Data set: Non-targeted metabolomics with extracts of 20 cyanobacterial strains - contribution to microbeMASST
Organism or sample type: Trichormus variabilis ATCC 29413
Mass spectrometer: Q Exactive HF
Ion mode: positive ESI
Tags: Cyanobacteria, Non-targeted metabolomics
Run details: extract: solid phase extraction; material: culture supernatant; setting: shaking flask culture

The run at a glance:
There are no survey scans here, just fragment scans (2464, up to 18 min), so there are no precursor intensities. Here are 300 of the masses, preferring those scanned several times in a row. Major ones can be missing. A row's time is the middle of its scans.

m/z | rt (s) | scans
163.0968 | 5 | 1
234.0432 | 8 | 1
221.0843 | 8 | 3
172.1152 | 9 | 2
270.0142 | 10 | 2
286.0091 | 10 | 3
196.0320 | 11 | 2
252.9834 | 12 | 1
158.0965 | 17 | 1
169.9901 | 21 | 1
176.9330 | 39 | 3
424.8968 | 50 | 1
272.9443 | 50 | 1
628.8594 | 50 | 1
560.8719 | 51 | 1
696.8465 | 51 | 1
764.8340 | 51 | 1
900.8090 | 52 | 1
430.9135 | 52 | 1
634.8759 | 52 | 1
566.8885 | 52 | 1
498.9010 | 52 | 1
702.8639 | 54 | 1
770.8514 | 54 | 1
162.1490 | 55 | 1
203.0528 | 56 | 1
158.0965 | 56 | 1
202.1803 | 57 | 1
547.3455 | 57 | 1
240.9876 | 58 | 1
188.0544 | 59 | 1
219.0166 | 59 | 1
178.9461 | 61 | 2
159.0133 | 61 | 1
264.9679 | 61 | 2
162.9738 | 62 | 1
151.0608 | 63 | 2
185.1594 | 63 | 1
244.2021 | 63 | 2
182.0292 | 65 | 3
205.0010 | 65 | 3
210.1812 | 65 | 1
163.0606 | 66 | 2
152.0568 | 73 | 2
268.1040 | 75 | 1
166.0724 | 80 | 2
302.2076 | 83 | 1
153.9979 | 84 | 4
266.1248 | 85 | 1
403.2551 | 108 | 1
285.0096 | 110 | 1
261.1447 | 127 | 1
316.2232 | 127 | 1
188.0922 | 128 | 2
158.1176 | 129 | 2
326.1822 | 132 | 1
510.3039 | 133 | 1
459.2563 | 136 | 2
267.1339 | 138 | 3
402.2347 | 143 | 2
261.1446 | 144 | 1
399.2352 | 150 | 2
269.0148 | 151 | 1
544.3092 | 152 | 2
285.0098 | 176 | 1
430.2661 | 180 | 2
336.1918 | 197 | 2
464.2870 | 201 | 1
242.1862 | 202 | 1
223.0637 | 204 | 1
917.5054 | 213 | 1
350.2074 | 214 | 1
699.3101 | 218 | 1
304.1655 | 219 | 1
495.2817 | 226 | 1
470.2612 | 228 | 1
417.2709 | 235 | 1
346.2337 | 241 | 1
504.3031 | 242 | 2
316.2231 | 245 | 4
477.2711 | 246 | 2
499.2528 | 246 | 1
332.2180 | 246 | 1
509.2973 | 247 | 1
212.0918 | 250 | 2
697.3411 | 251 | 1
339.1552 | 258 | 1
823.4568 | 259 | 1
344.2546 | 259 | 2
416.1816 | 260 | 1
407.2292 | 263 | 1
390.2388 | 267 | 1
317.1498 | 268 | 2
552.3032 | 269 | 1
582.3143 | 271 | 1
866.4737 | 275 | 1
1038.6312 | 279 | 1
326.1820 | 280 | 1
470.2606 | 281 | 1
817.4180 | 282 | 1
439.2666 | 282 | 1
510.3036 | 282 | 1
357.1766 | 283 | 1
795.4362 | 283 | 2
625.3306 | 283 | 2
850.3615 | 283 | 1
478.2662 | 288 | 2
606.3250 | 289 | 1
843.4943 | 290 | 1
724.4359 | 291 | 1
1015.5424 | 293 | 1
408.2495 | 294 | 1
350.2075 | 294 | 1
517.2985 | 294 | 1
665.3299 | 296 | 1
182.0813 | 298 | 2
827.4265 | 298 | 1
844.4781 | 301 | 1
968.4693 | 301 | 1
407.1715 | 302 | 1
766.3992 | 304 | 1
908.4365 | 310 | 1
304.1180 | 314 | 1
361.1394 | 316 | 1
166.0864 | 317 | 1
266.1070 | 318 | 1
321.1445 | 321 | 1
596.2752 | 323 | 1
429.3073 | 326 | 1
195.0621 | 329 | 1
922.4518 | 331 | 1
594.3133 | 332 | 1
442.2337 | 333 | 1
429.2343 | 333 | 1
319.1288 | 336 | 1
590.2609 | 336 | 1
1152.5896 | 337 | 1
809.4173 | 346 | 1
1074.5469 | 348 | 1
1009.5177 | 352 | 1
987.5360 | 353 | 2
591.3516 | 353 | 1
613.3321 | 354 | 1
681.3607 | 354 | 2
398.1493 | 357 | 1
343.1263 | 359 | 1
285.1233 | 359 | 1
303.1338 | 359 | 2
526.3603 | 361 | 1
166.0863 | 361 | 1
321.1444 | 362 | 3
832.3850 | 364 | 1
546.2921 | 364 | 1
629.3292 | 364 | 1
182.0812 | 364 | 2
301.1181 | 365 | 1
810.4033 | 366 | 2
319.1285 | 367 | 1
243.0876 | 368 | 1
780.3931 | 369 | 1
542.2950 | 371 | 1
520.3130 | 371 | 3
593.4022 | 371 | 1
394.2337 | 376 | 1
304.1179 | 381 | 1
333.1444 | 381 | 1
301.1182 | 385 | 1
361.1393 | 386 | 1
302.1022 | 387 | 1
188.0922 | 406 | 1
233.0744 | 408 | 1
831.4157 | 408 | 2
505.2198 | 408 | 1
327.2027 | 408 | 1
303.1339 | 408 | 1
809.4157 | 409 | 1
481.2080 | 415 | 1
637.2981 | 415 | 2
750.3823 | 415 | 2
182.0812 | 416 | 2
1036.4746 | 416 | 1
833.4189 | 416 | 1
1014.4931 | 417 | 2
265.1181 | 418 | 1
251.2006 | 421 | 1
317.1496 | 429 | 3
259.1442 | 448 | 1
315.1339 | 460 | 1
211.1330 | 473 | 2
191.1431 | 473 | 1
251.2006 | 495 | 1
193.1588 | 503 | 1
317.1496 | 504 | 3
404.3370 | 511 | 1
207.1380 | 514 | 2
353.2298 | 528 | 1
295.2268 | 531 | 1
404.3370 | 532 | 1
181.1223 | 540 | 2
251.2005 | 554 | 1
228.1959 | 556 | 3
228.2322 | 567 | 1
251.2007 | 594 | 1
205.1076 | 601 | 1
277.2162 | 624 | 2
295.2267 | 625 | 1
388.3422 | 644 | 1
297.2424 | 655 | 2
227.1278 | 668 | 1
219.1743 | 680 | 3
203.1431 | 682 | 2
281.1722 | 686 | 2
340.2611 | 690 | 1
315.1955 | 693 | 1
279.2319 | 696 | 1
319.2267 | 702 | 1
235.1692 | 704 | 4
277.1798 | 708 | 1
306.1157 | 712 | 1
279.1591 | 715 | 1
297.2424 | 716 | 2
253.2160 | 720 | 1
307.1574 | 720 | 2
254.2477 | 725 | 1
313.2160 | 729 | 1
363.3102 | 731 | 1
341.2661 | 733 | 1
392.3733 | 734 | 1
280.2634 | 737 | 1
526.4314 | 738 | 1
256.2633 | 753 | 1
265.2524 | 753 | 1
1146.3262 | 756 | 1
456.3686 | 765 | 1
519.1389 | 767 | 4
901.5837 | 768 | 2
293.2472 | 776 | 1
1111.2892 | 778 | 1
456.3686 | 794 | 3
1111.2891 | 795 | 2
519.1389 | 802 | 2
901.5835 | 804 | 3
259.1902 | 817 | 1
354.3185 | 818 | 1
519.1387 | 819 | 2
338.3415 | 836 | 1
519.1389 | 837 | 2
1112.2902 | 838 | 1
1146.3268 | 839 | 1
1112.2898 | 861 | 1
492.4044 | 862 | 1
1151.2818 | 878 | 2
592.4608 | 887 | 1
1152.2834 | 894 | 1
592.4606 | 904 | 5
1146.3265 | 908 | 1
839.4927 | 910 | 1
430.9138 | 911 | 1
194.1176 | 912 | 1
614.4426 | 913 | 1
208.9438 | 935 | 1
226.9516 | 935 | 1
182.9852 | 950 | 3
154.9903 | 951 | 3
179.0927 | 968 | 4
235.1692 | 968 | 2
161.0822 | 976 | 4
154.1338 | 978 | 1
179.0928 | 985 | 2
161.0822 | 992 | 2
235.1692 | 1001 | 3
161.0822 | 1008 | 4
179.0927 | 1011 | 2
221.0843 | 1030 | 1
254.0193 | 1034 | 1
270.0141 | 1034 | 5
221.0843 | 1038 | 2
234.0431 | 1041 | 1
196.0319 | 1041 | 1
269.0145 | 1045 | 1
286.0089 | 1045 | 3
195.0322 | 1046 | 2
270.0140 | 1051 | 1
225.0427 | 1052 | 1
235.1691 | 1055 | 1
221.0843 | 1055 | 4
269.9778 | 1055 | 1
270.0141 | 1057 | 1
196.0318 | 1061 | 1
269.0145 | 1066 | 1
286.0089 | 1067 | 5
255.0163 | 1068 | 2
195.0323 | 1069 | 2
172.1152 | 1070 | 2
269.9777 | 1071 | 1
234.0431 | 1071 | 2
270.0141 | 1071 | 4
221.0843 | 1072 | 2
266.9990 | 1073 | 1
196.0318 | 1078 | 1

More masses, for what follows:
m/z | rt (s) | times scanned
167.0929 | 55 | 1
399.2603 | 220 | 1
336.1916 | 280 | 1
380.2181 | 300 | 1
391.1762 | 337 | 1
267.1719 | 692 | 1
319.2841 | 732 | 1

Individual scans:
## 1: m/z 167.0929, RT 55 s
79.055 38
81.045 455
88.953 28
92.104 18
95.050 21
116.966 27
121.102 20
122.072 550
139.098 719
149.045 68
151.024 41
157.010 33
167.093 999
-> [M+H]+ of C7H10N4O; best candidate, uncertain: 4-amino-5-formamidomethyl-2-methylpyrimidine, Cc1ncc(CNC=O)c(N)n1.
Assigned peaks:
  m/z 81.045 C4H5N2+ (loss of C3H6N2O)
  m/z 122.072 C6H8N3+ (loss of CH3NO)
  m/z 139.098 C6H11N4+ (loss of CO)
  m/z 167.093 C7H11N4O+ (precursor)
Possible structures for C7H10N4O [M+H]+ (probability):
  4-amino-5-formamidomethyl-2-methylpyrimidine, Cc1ncc(CNC=O)c(N)n1 (64%)
  other (36%)

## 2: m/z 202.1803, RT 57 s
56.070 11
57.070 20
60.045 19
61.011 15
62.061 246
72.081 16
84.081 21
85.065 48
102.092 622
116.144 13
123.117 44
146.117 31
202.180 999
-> Neutral formula C11H23NO2 ([M+H]+); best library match 4-Hydroxy-1-(2-hydroxyethyl)-2,2,6,6-tetramethylpiperidine, SMILES CC1(C)CC(O)CC(C)(C)N1CCO.
Assigned peaks:
  m/z 62.061 C2H8NO+ (loss of C9H16O)
  m/z 84.081 C5H10N+ tetrahydropyridinium (piperidine type)
  m/z 85.065 C5H9O+ (loss of C6H15NO)
  m/z 102.092 C5H12NO+ (loss of C6H12O)
  m/z 123.117 C9H15+
  m/z 146.117 C7H16NO2+ (loss of C4H8)
  m/z 202.180 C11H24NO2+ (precursor)

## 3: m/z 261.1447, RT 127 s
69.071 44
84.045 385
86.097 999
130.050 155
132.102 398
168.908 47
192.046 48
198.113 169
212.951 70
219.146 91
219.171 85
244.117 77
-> [M+H]+, C11H20N2O5, CC(C)CC(NC(=O)CCC(N)C(=O)O)C(=O)O, gamma-Glutamylleucine [level 2] No standard was run, so an isomer is possible.
Assigned peaks:
  m/z 84.045 C4H6NO+ (loss of C7H15NO4)
  m/z 86.097 C5H12N+ (loss of C6H9NO5)
  m/z 130.050 C5H8NO3+ (loss of C6H13NO2)
  m/z 132.102 C6H14NO2+ (loss of C5H7NO3)
  m/z 198.113 C10H16NO3+ (loss of CH5NO2)

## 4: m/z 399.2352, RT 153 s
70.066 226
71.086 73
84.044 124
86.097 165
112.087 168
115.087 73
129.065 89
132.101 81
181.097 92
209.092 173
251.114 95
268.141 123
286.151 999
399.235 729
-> [M+H]+ of C17H30N6O5; a weak lead is Pyroglutamylisoleucylarginine, CCC(C)C(NC(=O)C1CCC(=O)N1)C(=O)NC(CCCN=C(N)N)C(=O)O or something close to it.
Assigned peaks:
  m/z 70.066 C4H8N+
  m/z 71.086 C5H11+
  m/z 84.044 C4H6NO+
  m/z 86.097 C5H12N+
  m/z 112.087 C5H10N3+
  m/z 115.087 C5H11N2O+
  m/z 181.097 C9H13N2O2+
  m/z 209.092 C10H13N2O3+ (loss of C7H18N4O2)
  m/z 251.114 C11H15N4O3+ (loss of C6H16N2O2)
  m/z 268.141 C11H18N5O3+ (loss of C6H13NO2)
  m/z 286.151 C11H20N5O4+ (loss of C6H11NO)
  m/z 399.235 C17H31N6O5+ (precursor)

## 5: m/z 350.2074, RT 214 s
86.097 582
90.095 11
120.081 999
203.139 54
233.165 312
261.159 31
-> [M+H]+ of C18H27N3O4; a weak lead is Phe-Ile-Ala, CCC(C)C(NC(=O)C(N)Cc1ccccc1)C(=O)NC(C)C(=O)O or something close to it. Likely class: Polypeptides.
Assigned peaks:
  m/z 86.097 C5H12N+
  m/z 120.081 C8H10N+
  m/z 203.139 C9H19N2O3+ (loss of C9H9NO)
  m/z 233.165 C14H21N2O+ (loss of C4H7NO3)
Possible structures for C18H27N3O4 [M+H]+ (probability):
  Phe-Ile-Ala, CCC(C)C(NC(=O)C(N)Cc1ccccc1)C(=O)NC(C)C(=O)O (7%)
  Leu-Phe-Ala, CC(C)CC(N)C(=O)NC(Cc1ccccc1)C(=O)NC(C)C(=O)O (6%)
  Ile-Phe-Ala, CCC(C)C(N)C(=O)NC(Cc1ccccc1)C(=O)NC(C)C(=O)O (4%)
  Phe-Ala-Ile, CCC(C)C(NC(=O)C(C)NC(=O)C(N)Cc1ccccc1)C(=O)O (3%)
  other (80%)

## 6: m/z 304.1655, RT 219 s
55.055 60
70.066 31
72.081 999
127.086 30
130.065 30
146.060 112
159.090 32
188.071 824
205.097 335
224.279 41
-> C16H21N3O3, seen as [M+H]+. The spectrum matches Val-trp, CC(C)C(N)C(=O)NC(Cc1c[nH]c2ccccc12)C(=O)O (MSI level 2).
Assigned peaks:
  m/z 55.055 C4H7+
  m/z 70.066 C4H8N+
  m/z 72.081 C4H10N+ valine immonium
  m/z 127.086 C6H11N2O+ (loss of C10H11NO2)
  m/z 130.065 C9H8N+ indolylmethyl (quinolinium)
  m/z 146.060 C9H8NO+ (loss of C7H14N2O2)
  m/z 188.071 C11H10NO2+ (loss of C5H12N2O)
  m/z 205.097 C11H13N2O2+ (loss of C5H9NO)

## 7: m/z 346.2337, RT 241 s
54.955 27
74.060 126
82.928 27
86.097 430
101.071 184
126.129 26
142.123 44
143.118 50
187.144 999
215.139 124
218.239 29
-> [M+H]+ of C16H31N3O5; a weak lead is Thr-Ile-Leu, CCC(C)C(NC(=O)C(N)C(C)O)C(=O)NC(CC(C)C)C(=O)O or something close to it. Likely class: Polypeptides.
Assigned peaks:
  m/z 74.060 C3H8NO+
  m/z 86.097 C5H12N+
  m/z 101.071 C4H9N2O+
  m/z 142.123 C8H16NO+
  m/z 143.118 C7H15N2O+
  m/z 187.144 C9H19N2O2+ (loss of C7H13NO3)
  m/z 215.139 C10H19N2O3+ (loss of C6H13NO2)
Possible structures for C16H31N3O5 [M+H]+ (probability):
  Thr-Ile-Leu, CCC(C)C(NC(=O)C(N)C(C)O)C(=O)NC(CC(C)C)C(=O)O (9%)
  Thr-Ile-Ile, CCC(C)C(NC(=O)C(NC(=O)C(N)C(C)O)C(C)CC)C(=O)O (5%)
  Thr-Leu-Leu, CC(C)CC(NC(=O)C(CC(C)C)NC(=O)C(N)C(C)O)C(=O)O (5%)
  Thr-Leu-Ile, CCC(C)C(NC(=O)C(CC(C)C)NC(=O)C(N)C(C)O)C(=O)O (4%)
  other (77%)

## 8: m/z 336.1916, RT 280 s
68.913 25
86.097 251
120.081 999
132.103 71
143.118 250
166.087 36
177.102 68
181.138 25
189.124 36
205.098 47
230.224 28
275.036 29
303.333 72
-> [M+H]+ of C17H25N3O4; a weak lead is Gly-Leu-Phe, CC(C)CC(NC(=O)CN)C(=O)NC(Cc1ccccc1)C(=O)O or something close to it.
Assigned peaks:
  m/z 86.097 C5H12N+
  m/z 120.081 C8H10N+
  m/z 132.103 C6H14NO2+
  m/z 143.118 C7H15N2O+ (loss of C10H11NO3)
  m/z 177.102 C10H13N2O+ (loss of C7H13NO3)
  m/z 205.098 C11H13N2O2+ (loss of C6H13NO2)
Possible structures for C17H25N3O4 [M+H]+ (probability):
  Gly-Leu-Phe, CC(C)CC(NC(=O)CN)C(=O)NC(Cc1ccccc1)C(=O)O (29%)
  Gly-Phe-Leu, CC(C)CC(NC(=O)C(Cc1ccccc1)NC(=O)CN)C(=O)O (5%)
  Gly-Phe-Ile, CCC(C)C(NC(=O)C(Cc1ccccc1)NC(=O)CN)C(=O)O (5%)
  Gly-Ile-Phe, CCC(C)C(NC(=O)CN)C(=O)NC(Cc1ccccc1)C(=O)O (5%)
  other (56%)

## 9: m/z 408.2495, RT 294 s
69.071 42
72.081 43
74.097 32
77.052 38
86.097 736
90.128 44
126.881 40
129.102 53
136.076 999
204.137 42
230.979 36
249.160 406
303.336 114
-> [M+H]+ of C21H33N3O5; a weak lead is Tyr-Leu-Ile, CCC(C)C(NC(=O)C(CC(C)C)NC(=O)C(N)Cc1ccc(O)cc1)C(=O)O or something close to it.
Assigned peaks:
  m/z 69.071 C5H9+
  m/z 72.081 C4H10N+
  m/z 86.097 C5H12N+
  m/z 129.102 C6H13N2O+
  m/z 136.076 C8H10NO+
  m/z 249.160 C14H21N2O2+ (loss of C7H13NO3)
Possible structures for C21H33N3O5 [M+H]+ (probability):
  Tyr-Leu-Leu, CC(C)CC(NC(=O)C(CC(C)C)NC(=O)C(N)Cc1ccc(O)cc1)C(=O)O (4%)
  Tyr-Leu-Ile, CCC(C)C(NC(=O)C(CC(C)C)NC(=O)C(N)Cc1ccc(O)cc1)C(=O)O (4%)
  Neurotensin 11-13, CCC(C)C(NC(=O)C(N)Cc1ccc(O)cc1)C(=O)NC(CC(C)C)C(=O)O (3%)
  Leu-Tyr-Ile, CCC(C)C(NC(=O)C(Cc1ccc(O)cc1)NC(=O)C(N)CC(C)C)C(=O)O (3%)
  other (86%)

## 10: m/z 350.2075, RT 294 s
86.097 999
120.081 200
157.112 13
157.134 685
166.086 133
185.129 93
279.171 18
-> Likely Ile-Ala-Phe, CCC(C)C(N)C(=O)NC(C)C(=O)NC(Cc1ccccc1)C(=O)O or a close isomer (C18H27N3O4, [M+H]+). Likely class: Polypeptides.
Assigned peaks:
  m/z 86.097 C5H12N+
  m/z 120.081 C8H10N+
  m/z 157.134 C8H17N2O+ (loss of C10H11NO3)
  m/z 166.086 C9H12NO2+ (loss of C9H16N2O2)
  m/z 185.129 C9H17N2O2+ (loss of C9H11NO2)

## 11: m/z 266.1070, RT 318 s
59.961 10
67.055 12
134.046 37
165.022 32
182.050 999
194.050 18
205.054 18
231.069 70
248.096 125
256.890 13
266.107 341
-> [M+H]+ of C11H15N5OS, probably CSc1nc(NCC=C(C)CO)c2[nH]cnc2n1. Likely class: Imidazopyrimidines.
Assigned peaks:
  m/z 182.050 C6H8N5S+ (loss of C5H8O)
  m/z 248.096 C11H14N5S+ (loss of H2O)
  m/z 266.107 C11H16N5OS+ (precursor)
Possible structures for C11H15N5OS [M+H]+ (probability):
  CSc1nc(NCC=C(C)CO)c2[nH]cnc2n1 (80%)
  other (20%)

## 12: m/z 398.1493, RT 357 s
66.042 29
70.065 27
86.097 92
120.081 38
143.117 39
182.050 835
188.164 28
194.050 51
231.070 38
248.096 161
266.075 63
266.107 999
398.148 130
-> [M+H]+ of C16H23N5O5S; best candidate, uncertain: 2-Methylthioribosyl-trans-zeatin, CSc1nc(NCC=C(C)CO)c2ncn(C3OC(CO)C(O)C3O)c2n1.
Assigned peaks:
  m/z 86.097 C5H12N+
  m/z 182.050 C6H8N5S+
  m/z 266.075 C15H12N3S+
  m/z 266.107 C11H16N5OS+ (loss of C5H8O4)
  m/z 398.148 C16H24N5O5S+ (precursor)
Possible structures for C16H23N5O5S [M+H]+ (probability):
  2-Methylthioribosyl-trans-zeatin, CSc1nc(NCC=C(C)CO)c2ncn(C3OC(CO)C(O)C3O)c2n1 (70%)
  other (30%)

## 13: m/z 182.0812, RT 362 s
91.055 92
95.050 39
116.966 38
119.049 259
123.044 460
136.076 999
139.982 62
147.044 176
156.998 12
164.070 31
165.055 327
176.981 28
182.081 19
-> Putatively Tyrosine (C9H11NO3, [M+H]+): NC(Cc1ccc(O)cc1)C(=O)O.
Assigned peaks:
  m/z 91.055 C7H7+ (loss of C2H5NO3)
  m/z 95.050 C6H7O+ (loss of C3H5NO2)
  m/z 119.049 C8H7O+ (loss of CH5NO2)
  m/z 123.044 C7H7O2+ (loss of C2H5NO)
  m/z 136.076 C8H10NO+ (loss of CH2O2)
  m/z 147.044 C9H7O2+ (loss of H2O + NH3)
  m/z 165.055 C9H9O3+ (loss of NH3)
  m/z 182.081 C9H12NO3+ (precursor)

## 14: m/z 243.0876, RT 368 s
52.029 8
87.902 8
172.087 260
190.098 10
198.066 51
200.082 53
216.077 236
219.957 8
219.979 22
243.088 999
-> C12H10N4O2, seen as [M+H]+. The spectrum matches lumichrome, Cc1cc2nc3nc(O)nc(O)c3nc2cc1C (MSI level 2). Class: Pteridines and derivatives.
Assigned peaks:
  m/z 172.087 C10H10N3+ (loss of C2HNO2)
  m/z 198.066 C11H8N3O+ (loss of CH3NO)
  m/z 200.082 C11H10N3O+ (loss of HNCO)
  m/z 216.077 C11H10N3O2+ (loss of HCN)
  m/z 243.088 C12H11N4O2+ (precursor)

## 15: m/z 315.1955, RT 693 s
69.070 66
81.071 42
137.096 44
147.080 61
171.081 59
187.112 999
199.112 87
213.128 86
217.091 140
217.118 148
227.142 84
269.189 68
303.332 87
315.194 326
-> C20H26O3, [M+H]+: 1,4a-dimethyl-9-oxo-7-propan-2-yl-3,4,10,10a-tetrahydro-2H-phenanthrene-1-carboxylic acid or an isomer (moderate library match). CC(C)c1ccc2c(c1)C(=O)CC1C(C)(C(=O)O)CCCC21C. Class: Lipids and lipid-like molecules > Prenol lipids.
Assigned peaks:
  m/z 147.080 C10H11O+ (loss of C10H16O2)
  m/z 171.081 C12H11O+ (loss of C8H16O2)
  m/z 187.112 C13H15O+ (loss of C7H12O2)
  m/z 199.112 C14H15O+ (loss of C6H12O2)
  m/z 213.128 C15H17O+ (loss of C5H10O2)
  m/z 315.194 C20H27O3+ (precursor)

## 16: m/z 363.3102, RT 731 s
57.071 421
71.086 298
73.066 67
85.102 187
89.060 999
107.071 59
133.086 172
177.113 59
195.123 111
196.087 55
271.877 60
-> Likely 3,6,9,12-Tetraoxatetracosan-1-ol, CCCCCCCCCCCCOCCOCCOCCOCCO or a close isomer (C20H42O5, [M+H]+). Likely class: Organooxygen compounds.
Assigned peaks:
  m/z 57.071 C4H9+
  m/z 71.086 C5H11+
  m/z 73.066 C4H9O+
  m/z 85.102 C6H13+
  m/z 107.071 C4H11O3+
  m/z 195.123 C8H19O5+ (loss of C12H24)

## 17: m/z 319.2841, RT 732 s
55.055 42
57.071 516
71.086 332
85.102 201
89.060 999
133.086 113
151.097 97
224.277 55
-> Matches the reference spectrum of Triethylene Glycol Monododecyl Ether. Formula C18H38O4, ion [M+H]+, structure CCCCCCCCCCCCOCCOCCOCCO. Branching and double-bond position are not determined by this spectrum.
Assigned peaks:
  m/z 57.071 C4H9+
  m/z 71.086 C5H11+
  m/z 85.102 C6H13+
  m/z 151.097 C6H15O4+ (loss of C12H24)

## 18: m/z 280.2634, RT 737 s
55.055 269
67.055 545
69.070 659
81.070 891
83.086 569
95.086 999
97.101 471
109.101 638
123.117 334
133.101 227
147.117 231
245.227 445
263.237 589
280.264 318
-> Tentatively the lipid FA 18:2 amide (C18H33NO, [M+H]+).
Assigned peaks:
  m/z 55.055 C4H7+
  m/z 67.055 C5H7+
  m/z 69.070 C5H9+
  m/z 81.070 C6H9+ (loss of C12H25NO)
  m/z 83.086 C6H11+ (loss of C12H23NO)
  m/z 95.086 C7H11+ (loss of C11H23NO)
  m/z 97.101 C7H13+ (loss of C11H21NO)
  m/z 109.101 C8H13+ (loss of C10H21NO)
  m/z 123.117 C9H15+ (loss of C9H19NO)
  m/z 133.101 C10H13+
  m/z 147.117 C11H15+
  m/z 245.227 C18H29+ (loss of H2O + NH3)
  m/z 263.237 C18H31O+ (loss of NH3)
  m/z 280.264 C18H34NO+ (precursor)

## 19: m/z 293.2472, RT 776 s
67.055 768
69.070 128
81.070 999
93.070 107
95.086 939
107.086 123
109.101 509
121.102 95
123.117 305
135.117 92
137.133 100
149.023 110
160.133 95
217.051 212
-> Tentatively the lipid FA 18:3 methyl ester (C19H32O2, [M+H]+).
Assigned peaks:
  m/z 67.055 C5H7+
  m/z 69.070 C5H9+
  m/z 81.070 C6H9+
  m/z 93.070 C7H9+
  m/z 95.086 C7H11+ (loss of C12H22O2)
  m/z 107.086 C8H11+ (loss of C11H22O2)
  m/z 109.101 C8H13+ (loss of C11H20O2)
  m/z 121.102 C9H13+ (loss of C10H20O2)
  m/z 123.117 C9H15+ (loss of C10H18O2)
  m/z 135.117 C10H15+ (loss of C9H18O2)
  m/z 137.133 C10H17+ (loss of C9H16O2)

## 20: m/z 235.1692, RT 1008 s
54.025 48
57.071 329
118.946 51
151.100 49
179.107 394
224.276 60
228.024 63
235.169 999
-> [M+H]+ of C15H22O2; best candidate, uncertain: 3,5-Ditert-butyl-4-hydroxybenzaldehyde, CC(C)(C)c1cc(C=O)cc(C(C)(C)C)c1O.
Assigned peaks:
  m/z 57.071 C4H9+ (loss of C11H14O2)
  m/z 179.107 C11H15O2+ (loss of C4H8)
  m/z 235.169 C15H23O2+ (precursor)
Possible structures for C15H22O2 [M+H]+ (probability):
  3,5-Ditert-butyl-4-hydroxybenzaldehyde, CC(C)(C)c1cc(C=O)cc(C(C)(C)C)c1O (70%)
  3,5-Di-tert-butylsalicylaldehyde, CC(C)(C)c1cc(C=O)c(O)c(C(C)(C)C)c1 (8%)
  other (22%)

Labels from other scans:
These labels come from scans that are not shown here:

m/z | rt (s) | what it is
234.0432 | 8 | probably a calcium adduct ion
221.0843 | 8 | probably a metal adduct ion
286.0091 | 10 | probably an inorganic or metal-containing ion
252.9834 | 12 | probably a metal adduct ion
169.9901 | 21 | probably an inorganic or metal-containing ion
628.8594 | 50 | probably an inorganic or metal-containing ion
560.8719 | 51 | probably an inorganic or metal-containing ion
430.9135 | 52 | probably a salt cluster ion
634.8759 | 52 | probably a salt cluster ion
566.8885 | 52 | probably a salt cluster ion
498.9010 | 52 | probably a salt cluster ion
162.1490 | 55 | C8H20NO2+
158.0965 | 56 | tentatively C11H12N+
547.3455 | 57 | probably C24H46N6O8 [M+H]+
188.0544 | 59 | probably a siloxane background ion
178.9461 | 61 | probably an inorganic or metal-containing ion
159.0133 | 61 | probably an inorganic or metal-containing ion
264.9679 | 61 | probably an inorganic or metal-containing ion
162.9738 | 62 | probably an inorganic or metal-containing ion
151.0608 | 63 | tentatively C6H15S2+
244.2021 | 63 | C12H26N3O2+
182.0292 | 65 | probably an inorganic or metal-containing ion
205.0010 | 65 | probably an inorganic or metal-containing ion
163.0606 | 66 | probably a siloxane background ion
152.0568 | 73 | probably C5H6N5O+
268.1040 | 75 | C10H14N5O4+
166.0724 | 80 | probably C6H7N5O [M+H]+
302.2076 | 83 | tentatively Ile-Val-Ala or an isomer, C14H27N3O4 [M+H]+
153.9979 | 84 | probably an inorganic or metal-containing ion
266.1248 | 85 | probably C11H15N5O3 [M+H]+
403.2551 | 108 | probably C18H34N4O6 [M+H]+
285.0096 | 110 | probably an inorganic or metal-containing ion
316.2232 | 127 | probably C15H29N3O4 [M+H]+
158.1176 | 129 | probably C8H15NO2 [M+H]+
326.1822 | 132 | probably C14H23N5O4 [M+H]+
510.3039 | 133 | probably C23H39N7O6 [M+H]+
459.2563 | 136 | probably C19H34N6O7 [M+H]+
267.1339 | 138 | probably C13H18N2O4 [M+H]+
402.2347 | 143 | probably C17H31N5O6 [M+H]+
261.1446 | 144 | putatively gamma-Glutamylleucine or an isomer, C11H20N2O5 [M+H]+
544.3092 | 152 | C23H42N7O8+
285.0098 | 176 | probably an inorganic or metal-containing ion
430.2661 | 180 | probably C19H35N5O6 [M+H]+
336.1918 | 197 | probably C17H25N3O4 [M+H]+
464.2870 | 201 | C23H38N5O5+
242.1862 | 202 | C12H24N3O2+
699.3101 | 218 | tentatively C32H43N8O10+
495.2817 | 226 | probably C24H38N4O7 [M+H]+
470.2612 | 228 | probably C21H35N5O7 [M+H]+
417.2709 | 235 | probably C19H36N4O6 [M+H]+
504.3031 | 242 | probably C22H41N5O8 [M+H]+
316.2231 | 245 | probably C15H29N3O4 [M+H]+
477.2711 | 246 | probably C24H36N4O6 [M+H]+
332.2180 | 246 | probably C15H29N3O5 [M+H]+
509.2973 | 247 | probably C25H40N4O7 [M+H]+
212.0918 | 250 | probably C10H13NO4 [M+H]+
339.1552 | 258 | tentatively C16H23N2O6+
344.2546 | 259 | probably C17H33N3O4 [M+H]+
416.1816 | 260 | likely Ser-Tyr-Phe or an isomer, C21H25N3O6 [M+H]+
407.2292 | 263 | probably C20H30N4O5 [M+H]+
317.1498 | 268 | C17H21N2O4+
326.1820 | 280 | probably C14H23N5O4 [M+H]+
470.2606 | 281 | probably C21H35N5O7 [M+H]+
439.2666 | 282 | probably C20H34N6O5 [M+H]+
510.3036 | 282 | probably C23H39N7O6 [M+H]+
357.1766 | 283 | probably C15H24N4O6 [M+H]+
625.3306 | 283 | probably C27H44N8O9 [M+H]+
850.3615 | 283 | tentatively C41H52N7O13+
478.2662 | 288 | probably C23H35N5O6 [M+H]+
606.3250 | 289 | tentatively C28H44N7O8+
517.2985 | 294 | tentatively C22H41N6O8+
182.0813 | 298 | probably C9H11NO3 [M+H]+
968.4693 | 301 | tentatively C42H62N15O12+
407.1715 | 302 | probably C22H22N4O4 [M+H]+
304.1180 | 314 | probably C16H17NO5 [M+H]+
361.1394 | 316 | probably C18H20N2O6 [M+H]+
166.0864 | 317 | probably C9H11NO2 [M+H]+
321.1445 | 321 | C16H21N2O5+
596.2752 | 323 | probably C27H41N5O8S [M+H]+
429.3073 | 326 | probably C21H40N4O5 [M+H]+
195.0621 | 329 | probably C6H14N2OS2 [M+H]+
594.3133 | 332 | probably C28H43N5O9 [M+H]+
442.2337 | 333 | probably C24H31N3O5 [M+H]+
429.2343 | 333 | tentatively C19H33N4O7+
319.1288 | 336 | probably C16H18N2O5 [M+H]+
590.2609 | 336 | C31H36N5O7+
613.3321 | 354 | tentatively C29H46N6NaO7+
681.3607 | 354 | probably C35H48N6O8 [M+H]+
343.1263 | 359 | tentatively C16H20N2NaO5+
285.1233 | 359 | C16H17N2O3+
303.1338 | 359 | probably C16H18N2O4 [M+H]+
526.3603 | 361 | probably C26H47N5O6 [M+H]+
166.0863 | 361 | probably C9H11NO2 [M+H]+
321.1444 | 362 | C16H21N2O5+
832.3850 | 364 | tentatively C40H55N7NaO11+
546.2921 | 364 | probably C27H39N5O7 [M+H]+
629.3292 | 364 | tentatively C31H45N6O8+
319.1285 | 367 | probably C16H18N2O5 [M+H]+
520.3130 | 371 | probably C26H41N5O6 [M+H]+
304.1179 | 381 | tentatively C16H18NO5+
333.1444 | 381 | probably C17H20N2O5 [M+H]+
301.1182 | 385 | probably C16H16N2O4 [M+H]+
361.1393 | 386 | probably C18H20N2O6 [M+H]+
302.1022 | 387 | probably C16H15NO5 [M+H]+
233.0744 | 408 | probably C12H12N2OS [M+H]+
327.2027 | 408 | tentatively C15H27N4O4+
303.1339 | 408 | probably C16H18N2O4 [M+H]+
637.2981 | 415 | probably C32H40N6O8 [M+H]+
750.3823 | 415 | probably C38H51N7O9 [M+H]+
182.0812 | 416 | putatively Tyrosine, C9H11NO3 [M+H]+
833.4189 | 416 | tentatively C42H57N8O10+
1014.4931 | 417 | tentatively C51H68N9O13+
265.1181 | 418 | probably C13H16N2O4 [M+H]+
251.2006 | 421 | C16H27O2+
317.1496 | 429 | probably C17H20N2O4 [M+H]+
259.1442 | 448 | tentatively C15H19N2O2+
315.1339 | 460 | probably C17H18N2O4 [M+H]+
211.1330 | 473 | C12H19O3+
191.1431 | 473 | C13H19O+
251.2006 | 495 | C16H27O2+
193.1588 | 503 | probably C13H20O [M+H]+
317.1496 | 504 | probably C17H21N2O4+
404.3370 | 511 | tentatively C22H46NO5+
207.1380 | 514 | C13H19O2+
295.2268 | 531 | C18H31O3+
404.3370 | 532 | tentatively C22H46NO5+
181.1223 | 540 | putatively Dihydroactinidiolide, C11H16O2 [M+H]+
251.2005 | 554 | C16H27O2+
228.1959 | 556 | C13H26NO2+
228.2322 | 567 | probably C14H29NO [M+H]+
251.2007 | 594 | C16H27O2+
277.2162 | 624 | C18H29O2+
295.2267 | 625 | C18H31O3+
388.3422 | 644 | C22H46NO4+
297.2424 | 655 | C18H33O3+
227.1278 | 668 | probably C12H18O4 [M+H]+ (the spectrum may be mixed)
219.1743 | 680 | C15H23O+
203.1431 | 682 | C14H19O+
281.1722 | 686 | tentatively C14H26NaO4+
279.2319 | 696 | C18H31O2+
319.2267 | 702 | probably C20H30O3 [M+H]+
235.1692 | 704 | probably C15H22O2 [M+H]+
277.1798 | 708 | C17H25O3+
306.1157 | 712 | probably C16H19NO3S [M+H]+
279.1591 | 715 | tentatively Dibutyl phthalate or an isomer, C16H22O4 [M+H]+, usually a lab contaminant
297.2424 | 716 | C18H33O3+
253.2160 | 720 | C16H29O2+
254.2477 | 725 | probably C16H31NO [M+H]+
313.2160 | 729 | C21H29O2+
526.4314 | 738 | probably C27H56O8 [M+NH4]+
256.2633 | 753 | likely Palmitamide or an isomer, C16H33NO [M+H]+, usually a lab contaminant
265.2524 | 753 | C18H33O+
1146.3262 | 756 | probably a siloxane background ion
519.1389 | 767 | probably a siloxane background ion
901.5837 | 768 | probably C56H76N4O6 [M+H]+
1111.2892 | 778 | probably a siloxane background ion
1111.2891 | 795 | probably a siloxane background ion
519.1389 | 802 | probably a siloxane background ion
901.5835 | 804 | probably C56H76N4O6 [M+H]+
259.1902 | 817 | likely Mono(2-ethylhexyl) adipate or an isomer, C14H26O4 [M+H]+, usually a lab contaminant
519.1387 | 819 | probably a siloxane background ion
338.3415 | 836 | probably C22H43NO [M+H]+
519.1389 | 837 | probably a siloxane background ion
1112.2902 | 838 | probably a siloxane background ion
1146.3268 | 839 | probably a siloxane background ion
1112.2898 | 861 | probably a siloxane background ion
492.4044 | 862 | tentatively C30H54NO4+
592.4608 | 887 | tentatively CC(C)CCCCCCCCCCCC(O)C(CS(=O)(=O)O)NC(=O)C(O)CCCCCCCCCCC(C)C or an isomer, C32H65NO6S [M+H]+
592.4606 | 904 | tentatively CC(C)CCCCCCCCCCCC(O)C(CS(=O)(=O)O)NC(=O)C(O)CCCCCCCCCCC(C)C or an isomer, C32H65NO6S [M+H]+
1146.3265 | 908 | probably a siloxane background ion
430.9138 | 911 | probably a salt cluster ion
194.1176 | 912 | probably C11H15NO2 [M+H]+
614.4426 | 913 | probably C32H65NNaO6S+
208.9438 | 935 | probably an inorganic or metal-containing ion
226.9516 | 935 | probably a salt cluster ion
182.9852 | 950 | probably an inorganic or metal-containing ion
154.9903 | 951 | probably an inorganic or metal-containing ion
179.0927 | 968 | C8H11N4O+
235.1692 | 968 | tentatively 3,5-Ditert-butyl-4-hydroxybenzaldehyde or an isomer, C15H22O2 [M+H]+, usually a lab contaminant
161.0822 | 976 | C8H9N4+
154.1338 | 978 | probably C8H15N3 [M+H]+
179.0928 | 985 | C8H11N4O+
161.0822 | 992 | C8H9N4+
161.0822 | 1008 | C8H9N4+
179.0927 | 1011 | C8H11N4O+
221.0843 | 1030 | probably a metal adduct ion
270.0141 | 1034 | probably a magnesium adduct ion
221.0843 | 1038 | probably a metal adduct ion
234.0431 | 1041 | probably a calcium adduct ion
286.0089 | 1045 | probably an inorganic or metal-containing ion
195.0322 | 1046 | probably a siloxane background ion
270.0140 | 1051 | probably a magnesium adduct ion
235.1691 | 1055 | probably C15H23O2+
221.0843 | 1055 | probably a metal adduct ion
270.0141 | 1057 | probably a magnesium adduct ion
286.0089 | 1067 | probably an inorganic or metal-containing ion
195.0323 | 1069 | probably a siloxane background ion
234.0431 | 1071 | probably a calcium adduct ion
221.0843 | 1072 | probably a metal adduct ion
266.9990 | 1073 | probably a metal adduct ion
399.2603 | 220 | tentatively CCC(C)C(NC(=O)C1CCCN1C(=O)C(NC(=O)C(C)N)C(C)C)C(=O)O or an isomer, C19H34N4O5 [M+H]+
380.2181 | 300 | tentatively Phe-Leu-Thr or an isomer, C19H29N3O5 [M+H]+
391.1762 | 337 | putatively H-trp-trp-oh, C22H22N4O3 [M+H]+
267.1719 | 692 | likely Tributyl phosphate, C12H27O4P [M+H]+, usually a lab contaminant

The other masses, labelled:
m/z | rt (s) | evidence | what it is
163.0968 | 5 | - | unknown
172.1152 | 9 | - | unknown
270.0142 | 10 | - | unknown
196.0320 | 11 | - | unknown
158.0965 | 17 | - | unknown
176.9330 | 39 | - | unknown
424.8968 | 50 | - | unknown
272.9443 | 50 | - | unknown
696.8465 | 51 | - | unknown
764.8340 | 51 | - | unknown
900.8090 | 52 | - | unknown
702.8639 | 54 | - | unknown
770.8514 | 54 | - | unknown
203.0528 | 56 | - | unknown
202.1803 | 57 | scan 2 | putatively 4-Hydroxy-1-(2-hydroxyethyl)-2,2,6,6-tetramethylpiperidine, C11H23NO2 [M+H]+, usually a lab contaminant
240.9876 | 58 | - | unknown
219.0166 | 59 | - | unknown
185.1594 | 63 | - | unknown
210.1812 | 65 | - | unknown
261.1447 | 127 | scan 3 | putatively gamma-Glutamylleucine or an isomer, C11H20N2O5 [M+H]+
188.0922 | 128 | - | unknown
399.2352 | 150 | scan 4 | tentatively Pyroglutamylisoleucylarginine or an isomer, C17H30N6O5 [M+H]+
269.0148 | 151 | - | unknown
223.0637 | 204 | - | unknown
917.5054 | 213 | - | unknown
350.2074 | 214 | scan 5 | tentatively Phe-Ile-Ala or an isomer, C18H27N3O4 [M+H]+
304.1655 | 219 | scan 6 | putatively Val-trp, C16H21N3O3 [M+H]+
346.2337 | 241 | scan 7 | tentatively Thr-Ile-Leu or an isomer, C16H31N3O5 [M+H]+
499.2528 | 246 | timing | probably [M+Na]+ of the molecule that gives 477.2711 (C24H36N4O6)
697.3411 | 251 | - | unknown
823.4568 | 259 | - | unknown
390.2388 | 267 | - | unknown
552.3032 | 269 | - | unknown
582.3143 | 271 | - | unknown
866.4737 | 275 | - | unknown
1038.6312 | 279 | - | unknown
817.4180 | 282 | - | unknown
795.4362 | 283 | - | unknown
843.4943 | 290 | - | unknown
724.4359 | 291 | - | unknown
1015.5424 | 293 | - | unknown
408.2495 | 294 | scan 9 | tentatively Tyr-Leu-Ile or an isomer, C21H33N3O5 [M+H]+
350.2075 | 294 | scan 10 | likely Ile-Ala-Phe or an isomer, C18H27N3O4 [M+H]+
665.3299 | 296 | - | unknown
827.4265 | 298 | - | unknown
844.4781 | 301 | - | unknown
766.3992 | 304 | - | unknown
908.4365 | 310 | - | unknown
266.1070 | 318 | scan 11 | likely CSc1nc(NCC=C(C)CO)c2[nH]cnc2n1, C11H15N5OS [M+H]+
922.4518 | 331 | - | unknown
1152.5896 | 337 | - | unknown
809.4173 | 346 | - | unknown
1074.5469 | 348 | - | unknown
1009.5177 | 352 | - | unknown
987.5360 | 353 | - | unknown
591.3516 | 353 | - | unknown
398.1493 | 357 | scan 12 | tentatively 2-Methylthioribosyl-trans-zeatin, C16H23N5O5S [M+H]+
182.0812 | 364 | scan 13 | putatively Tyrosine, C9H11NO3 [M+H]+
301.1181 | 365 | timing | probably [M+H-H2O]+ of the molecule that gives 319.1285 (C16H18N2O5)
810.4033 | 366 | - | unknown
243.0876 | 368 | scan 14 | putatively lumichrome, C12H10N4O2 [M+H]+
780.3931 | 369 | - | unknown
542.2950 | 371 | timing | probably [M+Na]+ of the molecule that gives 520.3130 (C26H41N5O6)
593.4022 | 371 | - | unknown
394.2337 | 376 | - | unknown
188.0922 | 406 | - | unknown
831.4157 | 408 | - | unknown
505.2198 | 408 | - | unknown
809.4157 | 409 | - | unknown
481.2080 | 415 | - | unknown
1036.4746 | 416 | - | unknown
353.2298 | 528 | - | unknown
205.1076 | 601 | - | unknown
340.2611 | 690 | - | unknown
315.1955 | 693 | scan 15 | tentatively 1,4a-dimethyl-9-oxo-7-propan-2-yl-3,4,10,10a-tetrahydro-2H-phenanthrene-1-carboxylic acid or an isomer, C20H26O3 [M+H]+
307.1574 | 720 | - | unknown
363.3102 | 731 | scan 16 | likely 3,6,9,12-Tetraoxatetracosan-1-ol or an isomer, C20H42O5 [M+H]+, usually a lab contaminant
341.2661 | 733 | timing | probably [M+Na]+ of the molecule that gives 319.2841 (putatively Triethylene Glycol Monododecyl Ether or an isomer), usually a lab contaminant
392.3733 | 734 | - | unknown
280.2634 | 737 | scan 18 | tentatively FA 18:2 amide, C18H33NO [M+H]+
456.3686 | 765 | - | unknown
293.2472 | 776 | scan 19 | tentatively FA 18:3 methyl ester, C19H32O2 [M+H]+
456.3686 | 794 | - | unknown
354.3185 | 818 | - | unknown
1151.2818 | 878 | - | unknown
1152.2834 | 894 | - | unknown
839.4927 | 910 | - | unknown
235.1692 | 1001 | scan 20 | tentatively 3,5-Ditert-butyl-4-hydroxybenzaldehyde, C15H22O2 [M+H]+, usually a lab contaminant
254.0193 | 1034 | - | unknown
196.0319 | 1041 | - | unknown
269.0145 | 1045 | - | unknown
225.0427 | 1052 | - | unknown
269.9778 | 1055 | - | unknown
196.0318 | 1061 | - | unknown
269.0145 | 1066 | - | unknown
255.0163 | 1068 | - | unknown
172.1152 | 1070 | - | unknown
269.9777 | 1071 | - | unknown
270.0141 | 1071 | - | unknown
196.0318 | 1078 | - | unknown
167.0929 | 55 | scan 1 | tentatively 4-amino-5-formamidomethyl-2-methylpyrimidine, C7H10N4O [M+H]+
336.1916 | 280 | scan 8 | tentatively Gly-Leu-Phe or an isomer, C17H25N3O4 [M+H]+
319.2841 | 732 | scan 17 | putatively Triethylene Glycol Monododecyl Ether or an isomer, C18H38O4 [M+H]+, usually a lab contaminant

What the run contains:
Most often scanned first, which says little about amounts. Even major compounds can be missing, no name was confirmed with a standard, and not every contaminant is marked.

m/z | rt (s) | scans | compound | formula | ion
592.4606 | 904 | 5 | tentatively CC(C)CCCCCCCCCCCC(O)C(CS(=O)(=O)O)NC(=O)C(O)CCCCCCCCCCC(C)C or an isomer | C32H65NO6S | [M+H]+
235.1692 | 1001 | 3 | tentatively 3,5-Ditert-butyl-4-hydroxybenzaldehyde, usually a lab contaminant | C15H22O2 | [M+H]+
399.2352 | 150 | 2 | tentatively Pyroglutamylisoleucylarginine or an isomer | C17H30N6O5 | [M+H]+
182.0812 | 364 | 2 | putatively Tyrosine | C9H11NO3 | [M+H]+
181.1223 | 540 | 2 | putatively Dihydroactinidiolide | C11H16O2 | [M+H]+
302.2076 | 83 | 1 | tentatively Ile-Val-Ala or an isomer | C14H27N3O4 | [M+H]+
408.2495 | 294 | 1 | tentatively Tyr-Leu-Ile or an isomer | C21H33N3O5 | [M+H]+
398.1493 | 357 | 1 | tentatively 2-Methylthioribosyl-trans-zeatin | C16H23N5O5S | [M+H]+
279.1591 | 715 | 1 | tentatively Dibutyl phthalate or an isomer, usually a lab contaminant | C16H22O4 | [M+H]+
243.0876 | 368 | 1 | putatively lumichrome | C12H10N4O2 | [M+H]+
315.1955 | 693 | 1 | tentatively 1,4a-dimethyl-9-oxo-7-propan-2-yl-3,4,10,10a-tetrahydro-2H-phenanthrene-1-carboxylic acid or an isomer | C20H26O3 | [M+H]+
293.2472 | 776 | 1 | tentatively FA 18:3 methyl ester | C19H32O2 | [M+H]+
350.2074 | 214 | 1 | tentatively Phe-Ile-Ala or an isomer | C18H27N3O4 | [M+H]+
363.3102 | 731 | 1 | likely 3,6,9,12-Tetraoxatetracosan-1-ol or an isomer, usually a lab contaminant | C20H42O5 | [M+H]+
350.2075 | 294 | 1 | likely Ile-Ala-Phe or an isomer | C18H27N3O4 | [M+H]+
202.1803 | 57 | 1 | putatively 4-Hydroxy-1-(2-hydroxyethyl)-2,2,6,6-tetramethylpiperidine, usually a lab contaminant | C11H23NO2 | [M+H]+
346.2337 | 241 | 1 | tentatively Thr-Ile-Leu or an isomer | C16H31N3O5 | [M+H]+
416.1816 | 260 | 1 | likely Ser-Tyr-Phe or an isomer | C21H25N3O6 | [M+H]+
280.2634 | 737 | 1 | tentatively FA 18:2 amide | C18H33NO | [M+H]+
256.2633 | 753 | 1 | likely Palmitamide or an isomer, usually a lab contaminant | C16H33NO | [M+H]+
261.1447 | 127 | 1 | putatively gamma-Glutamylleucine or an isomer | C11H20N2O5 | [M+H]+
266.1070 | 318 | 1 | likely CSc1nc(NCC=C(C)CO)c2[nH]cnc2n1 | C11H15N5OS | [M+H]+
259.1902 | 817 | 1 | likely Mono(2-ethylhexyl) adipate or an isomer, usually a lab contaminant | C14H26O4 | [M+H]+
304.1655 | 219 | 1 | putatively Val-trp | C16H21N3O3 | [M+H]+
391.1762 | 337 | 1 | putatively H-trp-trp-oh | C22H22N4O3 | [M+H]+
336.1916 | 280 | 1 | tentatively Gly-Leu-Phe or an isomer | C17H25N3O4 | [M+H]+
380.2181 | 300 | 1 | tentatively Phe-Leu-Thr or an isomer | C19H29N3O5 | [M+H]+
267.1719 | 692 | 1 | likely Tributyl phosphate, usually a lab contaminant | C12H27O4P | [M+H]+
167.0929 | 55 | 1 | tentatively 4-amino-5-formamidomethyl-2-methylpyrimidine | C7H10N4O | [M+H]+
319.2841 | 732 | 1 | putatively Triethylene Glycol Monododecyl Ether or an isomer, usually a lab contaminant | C18H38O4 | [M+H]+
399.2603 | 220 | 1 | tentatively CCC(C)C(NC(=O)C1CCCN1C(=O)C(NC(=O)C(C)N)C(C)C)C(=O)O or an isomer | C19H34N4O5 | [M+H]+